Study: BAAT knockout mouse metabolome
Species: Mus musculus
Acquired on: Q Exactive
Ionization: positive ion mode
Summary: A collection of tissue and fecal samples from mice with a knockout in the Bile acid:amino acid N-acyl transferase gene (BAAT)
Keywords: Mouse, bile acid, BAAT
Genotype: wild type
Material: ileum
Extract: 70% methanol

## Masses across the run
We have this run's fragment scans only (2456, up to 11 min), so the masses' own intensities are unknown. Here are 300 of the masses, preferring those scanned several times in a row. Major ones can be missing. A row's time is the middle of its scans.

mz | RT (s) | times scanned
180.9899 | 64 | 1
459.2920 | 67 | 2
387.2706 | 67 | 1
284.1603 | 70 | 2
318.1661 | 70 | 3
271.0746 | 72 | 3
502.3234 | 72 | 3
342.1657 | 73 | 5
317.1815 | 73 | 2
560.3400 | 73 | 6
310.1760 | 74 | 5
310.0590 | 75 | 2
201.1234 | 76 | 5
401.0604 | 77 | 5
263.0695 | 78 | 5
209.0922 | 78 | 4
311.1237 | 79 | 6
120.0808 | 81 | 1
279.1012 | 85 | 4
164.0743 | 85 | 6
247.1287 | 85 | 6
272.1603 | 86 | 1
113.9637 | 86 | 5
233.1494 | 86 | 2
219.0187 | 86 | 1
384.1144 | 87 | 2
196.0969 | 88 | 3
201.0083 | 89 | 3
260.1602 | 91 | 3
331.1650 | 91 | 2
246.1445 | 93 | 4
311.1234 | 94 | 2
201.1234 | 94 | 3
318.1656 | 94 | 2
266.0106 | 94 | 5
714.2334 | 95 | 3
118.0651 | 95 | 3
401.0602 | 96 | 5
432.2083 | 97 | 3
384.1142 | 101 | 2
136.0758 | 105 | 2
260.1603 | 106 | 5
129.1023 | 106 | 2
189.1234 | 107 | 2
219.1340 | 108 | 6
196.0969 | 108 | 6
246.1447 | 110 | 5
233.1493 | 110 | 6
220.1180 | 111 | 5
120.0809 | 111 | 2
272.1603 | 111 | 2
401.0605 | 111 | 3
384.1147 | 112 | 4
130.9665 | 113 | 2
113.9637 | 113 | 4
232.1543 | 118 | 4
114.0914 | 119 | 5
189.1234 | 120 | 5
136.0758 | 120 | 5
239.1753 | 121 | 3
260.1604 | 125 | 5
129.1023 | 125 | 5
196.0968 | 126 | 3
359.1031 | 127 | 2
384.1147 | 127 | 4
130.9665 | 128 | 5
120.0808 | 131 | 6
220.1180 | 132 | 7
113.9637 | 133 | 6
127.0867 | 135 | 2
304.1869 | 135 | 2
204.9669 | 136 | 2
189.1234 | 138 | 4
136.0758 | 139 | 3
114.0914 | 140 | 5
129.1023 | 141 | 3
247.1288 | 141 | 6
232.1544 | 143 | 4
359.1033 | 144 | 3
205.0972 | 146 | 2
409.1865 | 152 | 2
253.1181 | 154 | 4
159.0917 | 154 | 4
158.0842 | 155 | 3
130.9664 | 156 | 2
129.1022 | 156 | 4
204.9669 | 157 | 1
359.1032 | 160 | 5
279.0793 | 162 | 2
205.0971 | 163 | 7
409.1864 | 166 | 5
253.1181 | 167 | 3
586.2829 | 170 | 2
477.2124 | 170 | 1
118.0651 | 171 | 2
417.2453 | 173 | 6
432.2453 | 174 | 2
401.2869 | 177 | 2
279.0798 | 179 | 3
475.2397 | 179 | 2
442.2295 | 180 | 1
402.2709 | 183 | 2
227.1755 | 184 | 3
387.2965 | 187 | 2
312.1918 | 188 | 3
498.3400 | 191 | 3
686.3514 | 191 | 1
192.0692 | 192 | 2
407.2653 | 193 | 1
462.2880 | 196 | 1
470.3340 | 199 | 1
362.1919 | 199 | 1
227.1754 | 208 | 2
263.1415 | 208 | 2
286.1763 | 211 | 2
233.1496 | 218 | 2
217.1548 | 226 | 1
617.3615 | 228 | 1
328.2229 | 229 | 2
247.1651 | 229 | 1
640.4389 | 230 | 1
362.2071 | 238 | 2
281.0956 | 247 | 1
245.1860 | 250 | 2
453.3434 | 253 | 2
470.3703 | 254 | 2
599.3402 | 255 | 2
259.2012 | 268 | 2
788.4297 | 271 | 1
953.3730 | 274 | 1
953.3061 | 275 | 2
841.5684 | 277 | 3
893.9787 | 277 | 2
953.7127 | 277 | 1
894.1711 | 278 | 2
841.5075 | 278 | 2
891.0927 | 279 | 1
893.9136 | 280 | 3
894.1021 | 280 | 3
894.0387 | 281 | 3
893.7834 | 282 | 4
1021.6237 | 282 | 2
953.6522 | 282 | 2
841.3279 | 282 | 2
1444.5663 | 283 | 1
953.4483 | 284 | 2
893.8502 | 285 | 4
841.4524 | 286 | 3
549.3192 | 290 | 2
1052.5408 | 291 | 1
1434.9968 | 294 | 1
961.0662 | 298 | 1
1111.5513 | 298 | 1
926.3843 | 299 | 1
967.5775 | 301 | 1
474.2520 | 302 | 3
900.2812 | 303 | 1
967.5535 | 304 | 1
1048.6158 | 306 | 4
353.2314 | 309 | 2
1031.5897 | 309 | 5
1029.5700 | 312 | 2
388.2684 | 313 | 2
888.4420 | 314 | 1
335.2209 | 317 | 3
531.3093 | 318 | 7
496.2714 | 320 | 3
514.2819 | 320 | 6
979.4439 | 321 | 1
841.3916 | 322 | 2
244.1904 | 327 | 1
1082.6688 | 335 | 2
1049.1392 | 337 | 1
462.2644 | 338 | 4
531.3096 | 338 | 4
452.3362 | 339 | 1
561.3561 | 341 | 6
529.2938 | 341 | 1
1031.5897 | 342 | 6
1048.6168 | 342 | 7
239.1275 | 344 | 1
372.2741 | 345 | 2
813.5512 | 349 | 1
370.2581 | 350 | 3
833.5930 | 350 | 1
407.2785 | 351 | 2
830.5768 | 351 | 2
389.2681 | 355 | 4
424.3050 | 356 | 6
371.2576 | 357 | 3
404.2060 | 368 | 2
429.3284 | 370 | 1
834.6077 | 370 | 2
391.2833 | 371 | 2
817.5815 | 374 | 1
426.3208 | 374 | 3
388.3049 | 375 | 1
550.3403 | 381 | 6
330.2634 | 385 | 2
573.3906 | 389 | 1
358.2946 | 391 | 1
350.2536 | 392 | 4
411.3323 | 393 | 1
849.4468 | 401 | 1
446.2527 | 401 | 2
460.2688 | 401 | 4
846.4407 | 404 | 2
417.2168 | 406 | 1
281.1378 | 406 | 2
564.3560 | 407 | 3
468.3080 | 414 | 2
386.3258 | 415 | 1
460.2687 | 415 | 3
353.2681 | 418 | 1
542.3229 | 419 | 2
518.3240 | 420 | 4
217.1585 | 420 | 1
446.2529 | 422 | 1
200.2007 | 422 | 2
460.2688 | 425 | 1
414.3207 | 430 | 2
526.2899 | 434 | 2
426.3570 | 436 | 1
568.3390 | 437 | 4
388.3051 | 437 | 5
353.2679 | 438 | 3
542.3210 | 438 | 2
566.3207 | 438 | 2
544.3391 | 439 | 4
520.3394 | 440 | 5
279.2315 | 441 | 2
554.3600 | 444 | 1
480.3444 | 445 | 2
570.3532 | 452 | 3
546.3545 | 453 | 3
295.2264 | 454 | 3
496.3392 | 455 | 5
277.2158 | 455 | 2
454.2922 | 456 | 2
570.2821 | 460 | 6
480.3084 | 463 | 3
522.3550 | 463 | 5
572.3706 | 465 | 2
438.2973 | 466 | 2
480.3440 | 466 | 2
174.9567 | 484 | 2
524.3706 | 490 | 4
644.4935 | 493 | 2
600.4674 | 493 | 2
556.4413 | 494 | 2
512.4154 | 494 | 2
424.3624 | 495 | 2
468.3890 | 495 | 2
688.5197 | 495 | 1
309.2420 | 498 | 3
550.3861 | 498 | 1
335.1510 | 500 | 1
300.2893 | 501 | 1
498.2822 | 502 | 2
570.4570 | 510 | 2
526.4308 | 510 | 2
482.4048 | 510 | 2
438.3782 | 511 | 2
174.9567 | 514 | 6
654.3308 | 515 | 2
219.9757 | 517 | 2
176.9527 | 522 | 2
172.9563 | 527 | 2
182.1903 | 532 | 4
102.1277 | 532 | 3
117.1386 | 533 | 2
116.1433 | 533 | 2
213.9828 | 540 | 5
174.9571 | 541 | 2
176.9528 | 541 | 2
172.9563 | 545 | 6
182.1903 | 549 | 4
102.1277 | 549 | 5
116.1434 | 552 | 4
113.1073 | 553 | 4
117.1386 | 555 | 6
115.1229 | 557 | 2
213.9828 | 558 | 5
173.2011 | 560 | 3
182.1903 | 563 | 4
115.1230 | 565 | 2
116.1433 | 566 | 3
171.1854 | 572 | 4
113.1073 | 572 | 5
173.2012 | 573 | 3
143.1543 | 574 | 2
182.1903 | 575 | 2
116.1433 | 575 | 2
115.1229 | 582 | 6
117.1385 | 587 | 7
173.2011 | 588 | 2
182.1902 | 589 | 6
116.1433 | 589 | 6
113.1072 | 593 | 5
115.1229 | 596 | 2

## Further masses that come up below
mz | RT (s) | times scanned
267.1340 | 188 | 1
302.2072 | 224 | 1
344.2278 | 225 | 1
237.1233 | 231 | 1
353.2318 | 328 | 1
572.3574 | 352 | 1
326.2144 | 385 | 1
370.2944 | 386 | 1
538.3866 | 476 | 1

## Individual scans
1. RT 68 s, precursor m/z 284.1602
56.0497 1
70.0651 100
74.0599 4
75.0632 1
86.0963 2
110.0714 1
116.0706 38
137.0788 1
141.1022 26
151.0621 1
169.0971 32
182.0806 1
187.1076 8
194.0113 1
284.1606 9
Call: Assigned product ions: 187.1076 C8H15N2O3+, 169.0971 C8H13N2O2+, 141.1022 C7H13N2O+, 116.0706 C5H10NO2+, 74.0599 C3H8NO+, 70.0651 C4H8N+. [M+H]+ of C13H21N3O4; probably Pro-Ala-Pro, CC(NC(=O)C1CCCN1)C(=O)N1CCCC1C(=O)O or a near isomer. Estimated probability 0.73.

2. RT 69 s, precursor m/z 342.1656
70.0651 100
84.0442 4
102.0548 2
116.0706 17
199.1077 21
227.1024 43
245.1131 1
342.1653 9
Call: [M+H]+ of C15H23N3O6; probably Pro-Glu-Pro, O=C(O)CCC(NC(=O)C1CCCN1)C(=O)N1CCCC1C(=O)O or a near isomer. Estimated probability 0.73. Likely class: Polypeptides.

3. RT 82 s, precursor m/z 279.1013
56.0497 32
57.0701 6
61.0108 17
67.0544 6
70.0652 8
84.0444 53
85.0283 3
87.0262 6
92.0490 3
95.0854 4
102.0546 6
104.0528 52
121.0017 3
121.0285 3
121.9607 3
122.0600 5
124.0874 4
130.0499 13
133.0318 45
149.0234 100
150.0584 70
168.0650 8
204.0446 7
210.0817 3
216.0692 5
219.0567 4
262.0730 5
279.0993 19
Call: Formula C10H18N2O5S, ion [M+H]+. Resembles gamma-Glutamylmethionine (C(N)(CCC(=O)NC(CCSC)C(=O)O)C(=O)O) but not peak for peak; possibly an isomer. Class: Organic acids and derivatives / Carboxylic acids and derivatives.

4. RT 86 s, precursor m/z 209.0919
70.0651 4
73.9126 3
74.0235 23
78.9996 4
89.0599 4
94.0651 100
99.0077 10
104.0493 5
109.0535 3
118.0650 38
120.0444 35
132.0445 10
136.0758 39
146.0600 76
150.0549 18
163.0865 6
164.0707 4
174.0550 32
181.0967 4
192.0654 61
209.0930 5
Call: Neutral formula C10H12N2O3 ([M+H]+); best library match Kynurenine, SMILES Nc1ccccc1C(=O)CC(N)C(=O)O. Belongs to Organooxygen compounds.

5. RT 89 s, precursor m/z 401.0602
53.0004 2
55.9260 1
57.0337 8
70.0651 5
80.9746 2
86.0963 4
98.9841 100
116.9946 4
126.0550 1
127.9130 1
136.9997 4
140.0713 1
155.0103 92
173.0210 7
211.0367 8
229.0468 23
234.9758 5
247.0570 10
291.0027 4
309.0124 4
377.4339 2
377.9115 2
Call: [M+H]+ of C9H22O13P2; best candidate, uncertain: bis(glycerophospho)glycerol, O=P(O)(OCC(O)CO)OCC(O)COP(=O)(O)OCC(O)CO. Estimated probability 0.63. Likely class: Organic phosphoric acids and derivatives.
Possible structures for C9H22O13P2 [M+H]+ (probability):
bis(glycerophospho)glycerol, O=P(O)(OCC(O)CO)OCC(O)COP(=O)(O)OCC(O)CO (63%)
O=P(O)(OCC(O)CO)OP(=O)(OCC(O)CO)OCC(O)CO (8%)
something else (29%)

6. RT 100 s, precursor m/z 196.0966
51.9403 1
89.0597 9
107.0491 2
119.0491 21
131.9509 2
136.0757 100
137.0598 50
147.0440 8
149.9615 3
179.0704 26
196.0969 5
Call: Assigned ions: 179.0704 C10H11O3+, 147.0440 C9H7O2+, 137.0598 C8H9O2+, 136.0757 C8H10NO+, 119.0491 C8H7O+. Putatively Tyrosine methyl ester (C10H13NO3, [M+H]+): COC(=O)C(N)Cc1ccc(O)cc1. Belongs to Carboxylic acids and derivatives.

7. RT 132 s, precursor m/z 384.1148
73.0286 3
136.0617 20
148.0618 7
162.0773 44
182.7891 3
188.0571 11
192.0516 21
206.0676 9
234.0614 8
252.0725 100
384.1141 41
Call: C14H17N5O8, seen as [M+H]+. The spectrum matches S-N6-succinyladenosine, O=C(O)CC(Nc1ncnc2c1ncn2C1OC(CO)C(O)C1O)C(=O)O (MSI level 2). Compound class: Nucleosides, nucleotides, and analogues / Purine nucleosides.

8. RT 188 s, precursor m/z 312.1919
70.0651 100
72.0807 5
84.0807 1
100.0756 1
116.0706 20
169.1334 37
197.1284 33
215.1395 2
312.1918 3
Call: Tentatively Pro-Val-Pro, CC(C)C(NC(=O)C1CCCN1)C(=O)N1CCCC1C(=O)O or a related isomer (C15H25N3O4, [M+H]+). Estimated probability 0.64. Likely class: Carboxylic acids and derivatives.

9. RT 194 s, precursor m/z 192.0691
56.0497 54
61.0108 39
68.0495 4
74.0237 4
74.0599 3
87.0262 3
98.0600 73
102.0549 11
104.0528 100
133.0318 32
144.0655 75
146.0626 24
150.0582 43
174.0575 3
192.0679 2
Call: Neutral losses: CH4S (methanethiol) to 144.0655. [M+H]+ of N-acetyl-dl-methionine (C7H13NO3S); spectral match. CSCCC(N=C(C)O)C(=O)O Could also be CCCC(=O)NC(CS)C(=O)O. Belongs to Carboxylic acids and derivatives.

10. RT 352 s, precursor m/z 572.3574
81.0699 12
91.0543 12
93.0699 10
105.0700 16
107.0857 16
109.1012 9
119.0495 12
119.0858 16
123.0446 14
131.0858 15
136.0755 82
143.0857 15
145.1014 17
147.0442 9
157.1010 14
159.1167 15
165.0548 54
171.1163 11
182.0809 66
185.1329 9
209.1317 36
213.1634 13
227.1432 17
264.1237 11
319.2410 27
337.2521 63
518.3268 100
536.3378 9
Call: Diagnostic: 136.0755 tyrosine immonium. [M+H]+ of Tyr-CA (C33H49NO7); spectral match. CC(CCC(=O)NC(Cc1ccc(O)cc1)C(=O)O)C1CCC2C3C(O)CC4CC(O)CCC4(C)C3CC(O)C12C

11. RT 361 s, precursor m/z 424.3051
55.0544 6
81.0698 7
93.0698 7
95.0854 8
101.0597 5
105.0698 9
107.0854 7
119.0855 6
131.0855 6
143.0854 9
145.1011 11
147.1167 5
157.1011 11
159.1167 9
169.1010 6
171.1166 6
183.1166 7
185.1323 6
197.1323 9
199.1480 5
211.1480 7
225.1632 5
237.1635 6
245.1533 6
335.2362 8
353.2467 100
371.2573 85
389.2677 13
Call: 3-Dehydrocholic acid, C24H38O5, [M+NH4]+, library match (level 2). SMILES CC(CCC(=O)O)C1CCC2C3C(O)CC4CC(=O)CCC4(C)C3CC(O)C12C A positional isomer or stereoisomer could give the same spectrum. Class: Steroids and steroid derivatives.

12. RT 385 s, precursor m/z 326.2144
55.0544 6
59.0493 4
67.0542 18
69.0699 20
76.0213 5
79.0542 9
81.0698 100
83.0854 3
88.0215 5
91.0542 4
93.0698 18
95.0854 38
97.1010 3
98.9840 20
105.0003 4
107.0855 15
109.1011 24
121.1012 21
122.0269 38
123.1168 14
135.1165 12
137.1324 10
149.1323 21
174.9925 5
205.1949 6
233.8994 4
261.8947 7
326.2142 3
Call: Likely S-farnesylcysteine, CC(C)=CCCC(C)=CCCC(C)=CCSCC(N)C(=O)O (C18H31NO2S, [M+H]+). Estimated probability 0.70. Likely class: Prenol lipids.
Possible structures for C18H31NO2S [M+H]+ (probability):
S-farnesylcysteine, CC(C)=CCCC(C)=CCCC(C)=CCSCC(N)C(=O)O (70%)
CC(C)=CCCC(C)=CCCC(C)=CCNC(CS)C(=O)O (8%)
something else (22%)

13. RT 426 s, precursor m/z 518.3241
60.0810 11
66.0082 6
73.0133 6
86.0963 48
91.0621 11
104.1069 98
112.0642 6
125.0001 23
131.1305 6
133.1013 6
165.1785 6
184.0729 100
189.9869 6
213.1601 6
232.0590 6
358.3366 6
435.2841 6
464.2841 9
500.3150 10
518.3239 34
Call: Level 3: LPC 18:3 | C26H48NO7P | [M+H]+. Double-bond position and branching are not determined.

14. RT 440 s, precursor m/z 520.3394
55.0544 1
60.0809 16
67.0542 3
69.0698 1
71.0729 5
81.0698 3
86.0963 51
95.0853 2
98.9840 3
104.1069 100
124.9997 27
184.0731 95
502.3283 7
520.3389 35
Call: Lipid: LPC 18:2 (C26H50NO7P, [M+H]+). Double-bond position and branching are not determined.

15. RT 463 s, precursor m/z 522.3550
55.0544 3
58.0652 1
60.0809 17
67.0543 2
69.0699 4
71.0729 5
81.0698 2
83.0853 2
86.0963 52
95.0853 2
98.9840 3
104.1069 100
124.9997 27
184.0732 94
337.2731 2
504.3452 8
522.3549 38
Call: [M+H]+ of LPC 18:1, C26H52NO7P (rule-based lipid annotation).

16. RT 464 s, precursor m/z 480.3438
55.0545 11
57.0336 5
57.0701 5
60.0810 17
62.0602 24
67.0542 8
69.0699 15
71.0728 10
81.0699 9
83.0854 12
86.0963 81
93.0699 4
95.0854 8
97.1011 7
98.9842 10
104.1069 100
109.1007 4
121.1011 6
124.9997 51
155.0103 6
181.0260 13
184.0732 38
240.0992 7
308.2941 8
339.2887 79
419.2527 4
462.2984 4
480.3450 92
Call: Tentative: LPC O-16:1 (C24H50NO6P, [M+H]+). Compound class: ether lysophosphatidylcholine.

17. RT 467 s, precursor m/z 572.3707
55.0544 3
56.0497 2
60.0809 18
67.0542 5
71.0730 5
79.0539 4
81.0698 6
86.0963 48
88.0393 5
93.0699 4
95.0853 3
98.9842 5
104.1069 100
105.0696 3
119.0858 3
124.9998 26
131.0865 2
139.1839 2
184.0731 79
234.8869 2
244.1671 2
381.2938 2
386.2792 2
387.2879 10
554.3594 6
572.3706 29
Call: Assigned ions: 184.0731 C5H15NO4P+, 124.9998 C2H6O4P+, 104.1069 C5H14NO+, 86.0963 C5H12N+. Lipid: LPC 22:4 (C30H54NO7P, [M+H]+). Double-bond position and branching are not determined.

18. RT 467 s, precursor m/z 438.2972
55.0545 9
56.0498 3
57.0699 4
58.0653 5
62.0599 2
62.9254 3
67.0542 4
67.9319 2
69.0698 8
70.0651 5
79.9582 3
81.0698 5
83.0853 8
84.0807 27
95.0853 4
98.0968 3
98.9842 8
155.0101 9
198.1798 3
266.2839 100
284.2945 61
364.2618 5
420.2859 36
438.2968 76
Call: C21H44NO6P, seen as [M+H]+: LPE O-16:1. Class: ether lysophosphatidylethanolamine.

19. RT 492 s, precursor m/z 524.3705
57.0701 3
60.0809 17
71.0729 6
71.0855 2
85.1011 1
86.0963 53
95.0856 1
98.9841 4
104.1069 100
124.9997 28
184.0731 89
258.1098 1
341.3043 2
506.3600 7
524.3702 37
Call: Fragment formulas: 184.0731 C5H15NO4P+, 104.1069 C5H14NO+. [M+H]+ of LPC 18:0, C26H54NO7P (rule-based lipid annotation). Branching and the place of the chain on the backbone are not determined.

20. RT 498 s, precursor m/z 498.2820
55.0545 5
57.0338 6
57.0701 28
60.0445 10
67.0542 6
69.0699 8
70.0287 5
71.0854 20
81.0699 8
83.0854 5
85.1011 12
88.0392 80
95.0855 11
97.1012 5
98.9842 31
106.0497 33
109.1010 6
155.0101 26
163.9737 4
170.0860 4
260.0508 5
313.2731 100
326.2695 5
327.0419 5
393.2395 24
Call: Fragments: 313.2731 C19H37O3+, 88.0392 C3H6NO2+. A weak lead: LPS 16:0, C22H44NO9P, [M+H]+. Estimated probability 0.61.

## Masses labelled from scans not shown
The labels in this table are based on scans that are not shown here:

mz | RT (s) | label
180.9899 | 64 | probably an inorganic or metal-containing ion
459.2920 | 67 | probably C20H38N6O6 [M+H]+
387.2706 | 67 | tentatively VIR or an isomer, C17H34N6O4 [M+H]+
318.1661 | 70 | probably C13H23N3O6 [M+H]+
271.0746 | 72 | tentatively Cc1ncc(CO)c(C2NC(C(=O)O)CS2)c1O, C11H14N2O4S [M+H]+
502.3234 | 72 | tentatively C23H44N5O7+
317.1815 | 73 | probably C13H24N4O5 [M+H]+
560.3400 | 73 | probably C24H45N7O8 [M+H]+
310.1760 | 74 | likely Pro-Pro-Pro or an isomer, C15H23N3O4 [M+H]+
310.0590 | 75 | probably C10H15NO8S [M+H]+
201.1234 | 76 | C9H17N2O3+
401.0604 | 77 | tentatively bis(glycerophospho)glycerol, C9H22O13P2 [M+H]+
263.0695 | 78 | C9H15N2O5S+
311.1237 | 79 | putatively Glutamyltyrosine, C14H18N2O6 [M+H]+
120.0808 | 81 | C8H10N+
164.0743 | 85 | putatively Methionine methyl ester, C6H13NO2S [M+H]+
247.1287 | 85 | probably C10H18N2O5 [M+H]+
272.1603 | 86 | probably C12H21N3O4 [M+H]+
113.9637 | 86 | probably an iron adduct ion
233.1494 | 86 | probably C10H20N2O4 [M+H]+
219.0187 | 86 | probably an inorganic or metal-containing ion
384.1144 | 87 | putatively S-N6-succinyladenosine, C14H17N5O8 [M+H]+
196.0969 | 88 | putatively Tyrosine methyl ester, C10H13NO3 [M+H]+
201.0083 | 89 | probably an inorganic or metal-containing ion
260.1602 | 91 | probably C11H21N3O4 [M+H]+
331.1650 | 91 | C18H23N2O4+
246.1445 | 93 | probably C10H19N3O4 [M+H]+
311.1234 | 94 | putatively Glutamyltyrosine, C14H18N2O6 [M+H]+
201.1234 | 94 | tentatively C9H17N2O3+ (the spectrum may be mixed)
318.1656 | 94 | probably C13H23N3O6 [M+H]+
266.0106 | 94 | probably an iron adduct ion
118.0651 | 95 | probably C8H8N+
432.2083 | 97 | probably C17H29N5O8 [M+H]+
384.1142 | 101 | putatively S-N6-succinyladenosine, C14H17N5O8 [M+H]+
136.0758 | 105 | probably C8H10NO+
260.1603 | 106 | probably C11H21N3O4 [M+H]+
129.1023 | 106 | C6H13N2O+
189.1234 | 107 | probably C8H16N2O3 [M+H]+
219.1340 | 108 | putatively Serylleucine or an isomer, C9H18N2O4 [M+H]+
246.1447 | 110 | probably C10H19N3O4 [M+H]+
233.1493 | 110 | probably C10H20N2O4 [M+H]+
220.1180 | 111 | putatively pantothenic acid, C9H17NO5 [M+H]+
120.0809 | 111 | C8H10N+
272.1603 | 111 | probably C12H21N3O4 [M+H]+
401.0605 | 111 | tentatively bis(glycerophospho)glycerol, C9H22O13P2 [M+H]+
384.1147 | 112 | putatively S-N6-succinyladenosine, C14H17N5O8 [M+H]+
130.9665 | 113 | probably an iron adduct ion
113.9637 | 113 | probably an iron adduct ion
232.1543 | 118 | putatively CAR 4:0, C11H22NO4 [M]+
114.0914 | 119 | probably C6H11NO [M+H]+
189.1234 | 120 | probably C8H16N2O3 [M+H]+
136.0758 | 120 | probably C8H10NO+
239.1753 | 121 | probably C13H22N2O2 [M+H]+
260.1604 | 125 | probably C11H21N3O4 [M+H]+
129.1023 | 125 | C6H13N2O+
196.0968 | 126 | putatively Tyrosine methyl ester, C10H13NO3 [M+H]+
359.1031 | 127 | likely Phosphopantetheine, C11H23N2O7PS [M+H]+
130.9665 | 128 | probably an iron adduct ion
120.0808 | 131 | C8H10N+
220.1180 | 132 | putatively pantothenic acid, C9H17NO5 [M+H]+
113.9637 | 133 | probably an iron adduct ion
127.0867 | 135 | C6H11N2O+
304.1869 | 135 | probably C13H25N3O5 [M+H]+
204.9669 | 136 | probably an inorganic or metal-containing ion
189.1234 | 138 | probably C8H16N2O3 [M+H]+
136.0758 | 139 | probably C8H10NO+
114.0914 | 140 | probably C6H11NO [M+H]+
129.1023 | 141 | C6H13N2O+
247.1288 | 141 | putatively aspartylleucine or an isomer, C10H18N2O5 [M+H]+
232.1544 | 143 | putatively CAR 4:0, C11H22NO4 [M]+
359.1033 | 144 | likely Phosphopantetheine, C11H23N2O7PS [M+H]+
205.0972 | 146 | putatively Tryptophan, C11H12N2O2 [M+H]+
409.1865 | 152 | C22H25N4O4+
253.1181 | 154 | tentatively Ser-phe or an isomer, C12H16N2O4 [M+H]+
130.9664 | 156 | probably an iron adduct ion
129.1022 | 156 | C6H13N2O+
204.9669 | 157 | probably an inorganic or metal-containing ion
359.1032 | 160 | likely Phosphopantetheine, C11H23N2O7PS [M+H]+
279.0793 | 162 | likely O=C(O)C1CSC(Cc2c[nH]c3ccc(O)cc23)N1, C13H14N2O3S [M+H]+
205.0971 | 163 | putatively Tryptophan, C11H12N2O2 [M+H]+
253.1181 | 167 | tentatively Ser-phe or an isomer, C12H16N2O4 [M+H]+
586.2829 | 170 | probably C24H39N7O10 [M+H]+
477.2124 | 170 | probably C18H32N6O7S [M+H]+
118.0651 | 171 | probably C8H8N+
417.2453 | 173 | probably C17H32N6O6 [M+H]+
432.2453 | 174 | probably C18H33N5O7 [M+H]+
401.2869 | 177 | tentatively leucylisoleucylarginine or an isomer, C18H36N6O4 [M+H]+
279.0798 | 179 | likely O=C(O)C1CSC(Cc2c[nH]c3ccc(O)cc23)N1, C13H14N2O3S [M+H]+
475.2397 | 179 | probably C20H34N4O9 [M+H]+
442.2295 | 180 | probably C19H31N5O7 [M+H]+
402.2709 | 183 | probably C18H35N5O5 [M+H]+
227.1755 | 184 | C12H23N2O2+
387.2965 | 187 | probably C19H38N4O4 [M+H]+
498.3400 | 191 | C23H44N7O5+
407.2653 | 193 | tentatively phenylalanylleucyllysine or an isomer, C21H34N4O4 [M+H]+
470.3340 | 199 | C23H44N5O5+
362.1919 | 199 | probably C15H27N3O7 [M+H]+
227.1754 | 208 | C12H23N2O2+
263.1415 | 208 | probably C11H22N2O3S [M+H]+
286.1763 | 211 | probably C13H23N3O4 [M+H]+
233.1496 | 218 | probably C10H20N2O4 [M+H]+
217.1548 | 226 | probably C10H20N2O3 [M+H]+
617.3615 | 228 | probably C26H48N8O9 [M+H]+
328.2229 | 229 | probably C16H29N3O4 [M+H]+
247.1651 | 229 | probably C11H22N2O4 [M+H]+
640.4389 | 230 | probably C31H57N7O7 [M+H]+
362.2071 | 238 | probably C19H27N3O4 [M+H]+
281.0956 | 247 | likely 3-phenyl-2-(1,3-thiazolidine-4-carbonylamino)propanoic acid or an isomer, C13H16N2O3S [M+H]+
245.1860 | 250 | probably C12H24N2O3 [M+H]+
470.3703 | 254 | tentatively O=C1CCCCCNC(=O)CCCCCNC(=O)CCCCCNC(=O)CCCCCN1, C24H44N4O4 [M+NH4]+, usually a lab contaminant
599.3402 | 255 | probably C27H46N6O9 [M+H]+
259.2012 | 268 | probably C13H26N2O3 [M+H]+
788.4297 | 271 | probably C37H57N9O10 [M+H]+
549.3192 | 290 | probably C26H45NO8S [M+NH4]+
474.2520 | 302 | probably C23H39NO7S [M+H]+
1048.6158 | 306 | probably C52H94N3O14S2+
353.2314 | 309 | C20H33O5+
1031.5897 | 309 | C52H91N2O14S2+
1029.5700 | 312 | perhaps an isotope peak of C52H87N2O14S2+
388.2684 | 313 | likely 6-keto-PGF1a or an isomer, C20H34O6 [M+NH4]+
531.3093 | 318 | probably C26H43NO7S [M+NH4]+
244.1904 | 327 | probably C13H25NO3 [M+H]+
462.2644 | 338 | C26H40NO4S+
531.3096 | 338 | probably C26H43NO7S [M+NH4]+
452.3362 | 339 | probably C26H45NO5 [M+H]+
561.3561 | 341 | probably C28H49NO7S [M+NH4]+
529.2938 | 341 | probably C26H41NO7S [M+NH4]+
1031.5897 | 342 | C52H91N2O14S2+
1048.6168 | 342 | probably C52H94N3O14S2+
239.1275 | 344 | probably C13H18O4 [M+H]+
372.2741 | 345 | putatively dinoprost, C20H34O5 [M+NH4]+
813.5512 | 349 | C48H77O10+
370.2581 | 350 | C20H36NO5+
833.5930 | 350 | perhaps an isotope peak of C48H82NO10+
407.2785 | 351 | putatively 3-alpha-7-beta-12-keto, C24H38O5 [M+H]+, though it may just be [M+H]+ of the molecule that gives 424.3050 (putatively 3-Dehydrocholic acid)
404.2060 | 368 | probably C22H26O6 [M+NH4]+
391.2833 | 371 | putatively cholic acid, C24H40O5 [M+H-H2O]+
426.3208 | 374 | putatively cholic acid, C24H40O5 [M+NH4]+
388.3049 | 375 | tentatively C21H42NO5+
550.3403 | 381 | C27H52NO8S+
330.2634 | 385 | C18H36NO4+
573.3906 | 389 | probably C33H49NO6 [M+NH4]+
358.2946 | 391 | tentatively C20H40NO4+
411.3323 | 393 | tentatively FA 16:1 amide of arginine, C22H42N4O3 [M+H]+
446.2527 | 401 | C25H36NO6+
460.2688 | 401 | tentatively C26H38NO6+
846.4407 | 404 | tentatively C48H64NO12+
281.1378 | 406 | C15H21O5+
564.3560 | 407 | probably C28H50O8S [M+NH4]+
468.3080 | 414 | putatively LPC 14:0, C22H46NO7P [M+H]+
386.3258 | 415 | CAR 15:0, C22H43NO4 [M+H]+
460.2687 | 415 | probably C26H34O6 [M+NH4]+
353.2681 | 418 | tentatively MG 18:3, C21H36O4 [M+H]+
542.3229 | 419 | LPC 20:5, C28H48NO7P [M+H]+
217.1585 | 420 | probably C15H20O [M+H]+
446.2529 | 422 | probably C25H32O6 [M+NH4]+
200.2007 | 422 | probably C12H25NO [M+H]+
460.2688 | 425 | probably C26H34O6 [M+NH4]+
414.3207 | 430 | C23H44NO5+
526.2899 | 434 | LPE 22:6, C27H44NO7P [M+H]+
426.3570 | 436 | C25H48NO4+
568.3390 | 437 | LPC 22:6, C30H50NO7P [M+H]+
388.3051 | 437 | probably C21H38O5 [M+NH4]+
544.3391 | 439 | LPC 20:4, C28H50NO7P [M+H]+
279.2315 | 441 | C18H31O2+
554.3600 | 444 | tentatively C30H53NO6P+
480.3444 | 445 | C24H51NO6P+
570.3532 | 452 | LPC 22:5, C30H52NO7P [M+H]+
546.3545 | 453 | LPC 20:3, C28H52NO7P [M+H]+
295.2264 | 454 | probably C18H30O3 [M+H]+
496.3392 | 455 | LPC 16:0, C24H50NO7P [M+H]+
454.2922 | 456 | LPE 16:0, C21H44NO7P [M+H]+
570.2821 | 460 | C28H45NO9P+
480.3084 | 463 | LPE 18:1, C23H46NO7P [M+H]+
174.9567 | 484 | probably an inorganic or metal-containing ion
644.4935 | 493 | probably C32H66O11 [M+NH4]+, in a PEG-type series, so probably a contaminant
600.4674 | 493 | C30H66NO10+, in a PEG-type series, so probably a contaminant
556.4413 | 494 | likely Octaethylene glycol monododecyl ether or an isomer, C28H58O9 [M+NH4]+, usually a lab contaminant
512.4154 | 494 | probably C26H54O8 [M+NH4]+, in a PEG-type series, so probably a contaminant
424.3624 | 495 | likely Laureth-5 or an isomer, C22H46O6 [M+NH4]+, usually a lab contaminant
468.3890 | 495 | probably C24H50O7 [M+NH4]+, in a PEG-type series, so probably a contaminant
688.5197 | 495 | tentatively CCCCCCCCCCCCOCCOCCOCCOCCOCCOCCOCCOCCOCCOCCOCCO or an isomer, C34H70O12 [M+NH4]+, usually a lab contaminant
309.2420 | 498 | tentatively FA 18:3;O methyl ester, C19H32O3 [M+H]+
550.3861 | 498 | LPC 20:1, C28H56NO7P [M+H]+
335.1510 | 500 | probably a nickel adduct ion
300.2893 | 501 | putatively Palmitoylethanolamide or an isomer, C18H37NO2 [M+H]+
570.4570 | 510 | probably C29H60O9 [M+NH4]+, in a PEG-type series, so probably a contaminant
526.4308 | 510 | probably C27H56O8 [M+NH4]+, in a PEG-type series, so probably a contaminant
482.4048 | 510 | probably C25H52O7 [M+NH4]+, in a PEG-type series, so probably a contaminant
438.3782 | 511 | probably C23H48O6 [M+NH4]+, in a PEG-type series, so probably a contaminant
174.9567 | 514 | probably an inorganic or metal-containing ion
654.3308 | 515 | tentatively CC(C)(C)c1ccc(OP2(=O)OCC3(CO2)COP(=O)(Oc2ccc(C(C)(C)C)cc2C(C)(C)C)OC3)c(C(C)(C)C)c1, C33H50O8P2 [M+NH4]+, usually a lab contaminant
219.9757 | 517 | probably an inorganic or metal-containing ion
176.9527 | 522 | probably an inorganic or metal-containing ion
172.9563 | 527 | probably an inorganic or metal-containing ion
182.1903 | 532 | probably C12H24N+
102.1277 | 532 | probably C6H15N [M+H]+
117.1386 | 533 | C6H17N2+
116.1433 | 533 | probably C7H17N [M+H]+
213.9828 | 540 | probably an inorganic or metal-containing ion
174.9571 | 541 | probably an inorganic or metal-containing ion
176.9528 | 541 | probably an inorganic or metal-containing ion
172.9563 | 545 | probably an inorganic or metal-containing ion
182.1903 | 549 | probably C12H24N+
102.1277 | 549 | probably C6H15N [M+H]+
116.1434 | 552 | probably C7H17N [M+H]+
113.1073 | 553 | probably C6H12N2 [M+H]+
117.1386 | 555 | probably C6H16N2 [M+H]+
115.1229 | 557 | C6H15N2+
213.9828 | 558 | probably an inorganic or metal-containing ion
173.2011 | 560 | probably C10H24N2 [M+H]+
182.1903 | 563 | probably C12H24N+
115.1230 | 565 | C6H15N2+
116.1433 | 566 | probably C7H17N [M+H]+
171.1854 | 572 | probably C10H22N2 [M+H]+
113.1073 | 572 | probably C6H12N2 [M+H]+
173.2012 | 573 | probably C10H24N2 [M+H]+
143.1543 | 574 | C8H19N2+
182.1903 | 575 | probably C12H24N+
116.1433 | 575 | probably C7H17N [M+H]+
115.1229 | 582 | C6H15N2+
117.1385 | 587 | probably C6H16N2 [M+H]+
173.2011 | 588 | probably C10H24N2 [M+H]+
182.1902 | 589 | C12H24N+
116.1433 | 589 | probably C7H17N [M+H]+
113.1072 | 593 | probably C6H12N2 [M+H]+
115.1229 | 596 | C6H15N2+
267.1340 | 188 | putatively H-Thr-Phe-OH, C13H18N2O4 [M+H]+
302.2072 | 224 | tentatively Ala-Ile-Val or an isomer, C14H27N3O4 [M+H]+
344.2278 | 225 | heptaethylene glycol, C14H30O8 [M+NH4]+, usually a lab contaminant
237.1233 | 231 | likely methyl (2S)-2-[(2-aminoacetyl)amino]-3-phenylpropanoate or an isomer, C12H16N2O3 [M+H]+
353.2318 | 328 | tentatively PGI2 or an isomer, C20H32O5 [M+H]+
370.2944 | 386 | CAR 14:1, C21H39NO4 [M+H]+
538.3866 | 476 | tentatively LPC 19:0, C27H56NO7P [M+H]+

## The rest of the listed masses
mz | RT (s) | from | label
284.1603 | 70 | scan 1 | likely Pro-Ala-Pro or an isomer, C13H21N3O4 [M+H]+
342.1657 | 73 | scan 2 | likely Pro-Glu-Pro or an isomer, C15H23N3O6 [M+H]+
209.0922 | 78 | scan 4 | putatively Kynurenine, C10H12N2O3 [M+H]+
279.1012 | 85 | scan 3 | tentatively gamma-Glutamylmethionine or an isomer, C10H18N2O5S [M+H]+
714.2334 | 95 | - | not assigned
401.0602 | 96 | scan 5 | tentatively bis(glycerophospho)glycerol, C9H22O13P2 [M+H]+
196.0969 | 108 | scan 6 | putatively Tyrosine methyl ester, C10H13NO3 [M+H]+
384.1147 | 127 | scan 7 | putatively S-N6-succinyladenosine, C14H17N5O8 [M+H]+
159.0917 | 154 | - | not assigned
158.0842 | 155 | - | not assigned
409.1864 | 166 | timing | probably [2M+H]+ of the molecule that gives 205.0971 (putatively Tryptophan)
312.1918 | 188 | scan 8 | tentatively Pro-Val-Pro or an isomer, C15H25N3O4 [M+H]+
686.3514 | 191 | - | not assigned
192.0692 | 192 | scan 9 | putatively N-acetyl-dl-methionine or an isomer, C7H13NO3S [M+H]+
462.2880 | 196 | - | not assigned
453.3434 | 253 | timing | probably [M+H]+ of the molecule that gives 470.3703 (tentatively O=C1CCCCCNC(=O)CCCCCNC(=O)CCCCCNC(=O)CCCCCN1), usually a lab contaminant
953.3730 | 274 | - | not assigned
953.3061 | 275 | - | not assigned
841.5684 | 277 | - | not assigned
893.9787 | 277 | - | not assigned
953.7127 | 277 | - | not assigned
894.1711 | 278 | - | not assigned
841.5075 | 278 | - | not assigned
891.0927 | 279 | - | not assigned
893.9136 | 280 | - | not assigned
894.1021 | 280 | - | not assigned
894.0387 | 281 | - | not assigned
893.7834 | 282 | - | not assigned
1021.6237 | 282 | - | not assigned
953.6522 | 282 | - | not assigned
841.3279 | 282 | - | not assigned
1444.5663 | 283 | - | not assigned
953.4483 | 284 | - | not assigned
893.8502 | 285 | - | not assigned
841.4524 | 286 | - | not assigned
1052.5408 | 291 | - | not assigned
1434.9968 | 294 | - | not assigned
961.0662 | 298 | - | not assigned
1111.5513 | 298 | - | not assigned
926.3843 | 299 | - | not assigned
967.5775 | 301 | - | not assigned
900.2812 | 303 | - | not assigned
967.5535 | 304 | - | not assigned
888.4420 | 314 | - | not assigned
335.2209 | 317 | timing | probably [M+H-2H2O]+ of the molecule that gives 388.2684 (likely 6-keto-PGF1a or an isomer)
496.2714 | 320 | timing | probably [M+H-H2O]+ of the molecule that gives 531.3093 (C26H43NO7S)
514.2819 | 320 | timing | probably [M+H]+ of the molecule that gives 531.3093 (C26H43NO7S)
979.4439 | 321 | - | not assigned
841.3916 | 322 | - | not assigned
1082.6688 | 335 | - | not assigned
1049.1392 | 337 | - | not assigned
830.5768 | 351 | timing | probably [2M+NH4]+ of the molecule that gives 424.3050 (putatively 3-Dehydrocholic acid)
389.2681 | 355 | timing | probably [M+H-H2O]+ of the molecule that gives 424.3050 (putatively 3-Dehydrocholic acid)
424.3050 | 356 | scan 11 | putatively 3-Dehydrocholic acid, C24H38O5 [M+NH4]+
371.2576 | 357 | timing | probably [M+H-2H2O]+ of the molecule that gives 424.3050 (putatively 3-Dehydrocholic acid)
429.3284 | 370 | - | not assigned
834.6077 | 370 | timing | probably [2M+NH4]+ of the molecule that gives 426.3208 (putatively cholic acid)
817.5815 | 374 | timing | probably [2M+H]+ of the molecule that gives 426.3208 (putatively cholic acid)
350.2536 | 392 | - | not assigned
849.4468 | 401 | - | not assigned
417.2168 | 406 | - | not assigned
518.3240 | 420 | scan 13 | LPC 18:3, C26H48NO7P [M+H]+
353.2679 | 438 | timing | probably [M+H-H2O]+ of the molecule that gives 388.3051 (C21H38O5)
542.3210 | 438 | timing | probably [M+Na]+ of the molecule that gives 520.3394 (LPC 18:2)
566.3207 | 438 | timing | probably [M+Na]+ of the molecule that gives 544.3391 (LPC 20:4)
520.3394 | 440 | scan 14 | LPC 18:2, C26H50NO7P [M+H]+
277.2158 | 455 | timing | probably [M+H-H2O]+ of the molecule that gives 295.2264 (C18H30O3)
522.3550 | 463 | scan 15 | LPC 18:1, C26H52NO7P [M+H]+
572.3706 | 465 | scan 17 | LPC 22:4, C30H54NO7P [M+H]+
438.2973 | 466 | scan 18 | putatively LPE O-16:1, C21H44NO6P [M+H]+
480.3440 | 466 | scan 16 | tentatively LPC O-16:1 or an isomer, C24H50NO6P [M+H]+
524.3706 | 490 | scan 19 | LPC 18:0, C26H54NO7P [M+H]+
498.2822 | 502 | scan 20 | tentatively LPS 16:0, C22H44NO9P [M+H]+
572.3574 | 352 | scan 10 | putatively Tyr-CA, C33H49NO7 [M+H]+
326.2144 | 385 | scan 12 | likely S-farnesylcysteine, C18H31NO2S [M+H]+

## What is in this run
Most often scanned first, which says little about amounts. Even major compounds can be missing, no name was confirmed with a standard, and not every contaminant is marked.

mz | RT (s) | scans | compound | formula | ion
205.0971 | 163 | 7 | putatively Tryptophan | C11H12N2O2 | [M+H]+
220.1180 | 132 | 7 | putatively pantothenic acid | C9H17NO5 | [M+H]+
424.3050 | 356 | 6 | putatively 3-Dehydrocholic acid | C24H38O5 | [M+NH4]+
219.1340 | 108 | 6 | putatively Serylleucine or an isomer | C9H18N2O4 | [M+H]+
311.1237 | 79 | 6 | putatively Glutamyltyrosine | C14H18N2O6 | [M+H]+
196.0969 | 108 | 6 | putatively Tyrosine methyl ester | C10H13NO3 | [M+H]+
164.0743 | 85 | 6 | putatively Methionine methyl ester | C6H13NO2S | [M+H]+
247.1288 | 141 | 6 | putatively aspartylleucine or an isomer | C10H18N2O5 | [M+H]+
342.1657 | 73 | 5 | likely Pro-Glu-Pro or an isomer | C15H23N3O6 | [M+H]+
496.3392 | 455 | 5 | LPC 16:0 | C24H50NO7P | [M+H]+
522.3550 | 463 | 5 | LPC 18:1 | C26H52NO7P | [M+H]+
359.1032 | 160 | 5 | likely Phosphopantetheine | C11H23N2O7PS | [M+H]+
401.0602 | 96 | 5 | tentatively bis(glycerophospho)glycerol | C9H22O13P2 | [M+H]+
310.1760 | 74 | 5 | likely Pro-Pro-Pro or an isomer | C15H23N3O4 | [M+H]+
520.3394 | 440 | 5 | LPC 18:2 | C26H50NO7P | [M+H]+
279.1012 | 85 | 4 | tentatively gamma-Glutamylmethionine or an isomer | C10H18N2O5S | [M+H]+
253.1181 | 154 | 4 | tentatively Ser-phe or an isomer | C12H16N2O4 | [M+H]+
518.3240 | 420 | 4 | LPC 18:3 | C26H48NO7P | [M+H]+
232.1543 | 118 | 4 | putatively CAR 4:0 | C11H22NO4 | [M]+
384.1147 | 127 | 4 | putatively S-N6-succinyladenosine | C14H17N5O8 | [M+H]+
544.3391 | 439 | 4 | LPC 20:4 | C28H50NO7P | [M+H]+
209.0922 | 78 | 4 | putatively Kynurenine | C10H12N2O3 | [M+H]+
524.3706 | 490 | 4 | LPC 18:0 | C26H54NO7P | [M+H]+
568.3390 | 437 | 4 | LPC 22:6 | C30H50NO7P | [M+H]+
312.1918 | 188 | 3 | tentatively Pro-Val-Pro or an isomer | C15H25N3O4 | [M+H]+
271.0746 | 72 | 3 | tentatively Cc1ncc(CO)c(C2NC(C(=O)O)CS2)c1O | C11H14N2O4S | [M+H]+
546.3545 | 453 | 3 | LPC 20:3 | C28H52NO7P | [M+H]+
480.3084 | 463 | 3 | LPE 18:1 | C23H46NO7P | [M+H]+
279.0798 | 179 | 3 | likely O=C(O)C1CSC(Cc2c[nH]c3ccc(O)cc23)N1 | C13H14N2O3S | [M+H]+
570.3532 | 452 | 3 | LPC 22:5 | C30H52NO7P | [M+H]+
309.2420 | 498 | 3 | tentatively FA 18:3;O methyl ester | C19H32O3 | [M+H]+
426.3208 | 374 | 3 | putatively cholic acid | C24H40O5 | [M+NH4]+
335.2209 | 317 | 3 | likely 6-keto-PGF1a or an isomer | C20H34O6 | probably [M+H-2H2O]+
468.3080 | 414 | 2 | putatively LPC 14:0 | C22H46NO7P | [M+H]+
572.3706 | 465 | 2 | LPC 22:4 | C30H54NO7P | [M+H]+
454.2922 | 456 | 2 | LPE 16:0 | C21H44NO7P | [M+H]+
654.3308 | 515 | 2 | tentatively CC(C)(C)c1ccc(OP2(=O)OCC3(CO2)COP(=O)(Oc2ccc(C(C)(C)C)cc2C(C)(C)C)OC3)c(C(C)(C)C)c1, usually a lab contaminant | C33H50O8P2 | [M+NH4]+
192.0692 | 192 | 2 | putatively N-acetyl-dl-methionine or an isomer | C7H13NO3S | [M+H]+
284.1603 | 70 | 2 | likely Pro-Ala-Pro or an isomer | C13H21N3O4 | [M+H]+
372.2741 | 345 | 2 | putatively dinoprost | C20H34O5 | [M+NH4]+
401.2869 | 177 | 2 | tentatively leucylisoleucylarginine or an isomer | C18H36N6O4 | [M+H]+
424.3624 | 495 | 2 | likely Laureth-5 or an isomer, usually a lab contaminant | C22H46O6 | [M+NH4]+
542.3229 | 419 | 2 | LPC 20:5 | C28H48NO7P | [M+H]+
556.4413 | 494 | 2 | likely Octaethylene glycol monododecyl ether or an isomer, usually a lab contaminant | C28H58O9 | [M+NH4]+
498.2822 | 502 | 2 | tentatively LPS 16:0 | C22H44NO9P | [M+H]+
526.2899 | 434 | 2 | LPE 22:6 | C27H44NO7P | [M+H]+
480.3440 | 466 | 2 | tentatively LPC O-16:1 or an isomer | C24H50NO6P | [M+H]+
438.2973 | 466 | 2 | putatively LPE O-16:1 | C21H44NO6P | [M+H]+
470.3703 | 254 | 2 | tentatively O=C1CCCCCNC(=O)CCCCCNC(=O)CCCCCNC(=O)CCCCCN1, usually a lab contaminant | C24H44N4O4 | [M+NH4]+
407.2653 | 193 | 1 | tentatively phenylalanylleucyllysine or an isomer | C21H34N4O4 | [M+H]+
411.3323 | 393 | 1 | tentatively FA 16:1 amide of arginine | C22H42N4O3 | [M+H]+
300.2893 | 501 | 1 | putatively Palmitoylethanolamide or an isomer | C18H37NO2 | [M+H]+
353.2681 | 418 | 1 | tentatively MG 18:3 | C21H36O4 | [M+H]+
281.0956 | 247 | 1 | likely 3-phenyl-2-(1,3-thiazolidine-4-carbonylamino)propanoic acid or an isomer | C13H16N2O3S | [M+H]+
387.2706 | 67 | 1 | tentatively VIR or an isomer | C17H34N6O4 | [M+H]+
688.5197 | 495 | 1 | tentatively CCCCCCCCCCCCOCCOCCOCCOCCOCCOCCOCCOCCOCCOCCOCCO or an isomer, usually a lab contaminant | C34H70O12 | [M+NH4]+
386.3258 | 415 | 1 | CAR 15:0 | C22H43NO4 | [M+H]+
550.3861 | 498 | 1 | LPC 20:1 | C28H56NO7P | [M+H]+
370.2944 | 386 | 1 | CAR 14:1 | C21H39NO4 | [M+H]+
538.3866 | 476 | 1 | tentatively LPC 19:0 | C27H56NO7P | [M+H]+
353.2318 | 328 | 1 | tentatively PGI2 or an isomer | C20H32O5 | [M+H]+
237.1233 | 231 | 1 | likely methyl (2S)-2-[(2-aminoacetyl)amino]-3-phenylpropanoate or an isomer | C12H16N2O3 | [M+H]+
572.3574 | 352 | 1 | putatively Tyr-CA | C33H49NO7 | [M+H]+
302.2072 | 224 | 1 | tentatively Ala-Ile-Val or an isomer | C14H27N3O4 | [M+H]+
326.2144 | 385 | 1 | likely S-farnesylcysteine | C18H31NO2S | [M+H]+
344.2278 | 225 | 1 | heptaethylene glycol, usually a lab contaminant | C14H30O8 | [M+NH4]+
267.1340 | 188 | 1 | putatively H-Thr-Phe-OH | C13H18N2O4 | [M+H]+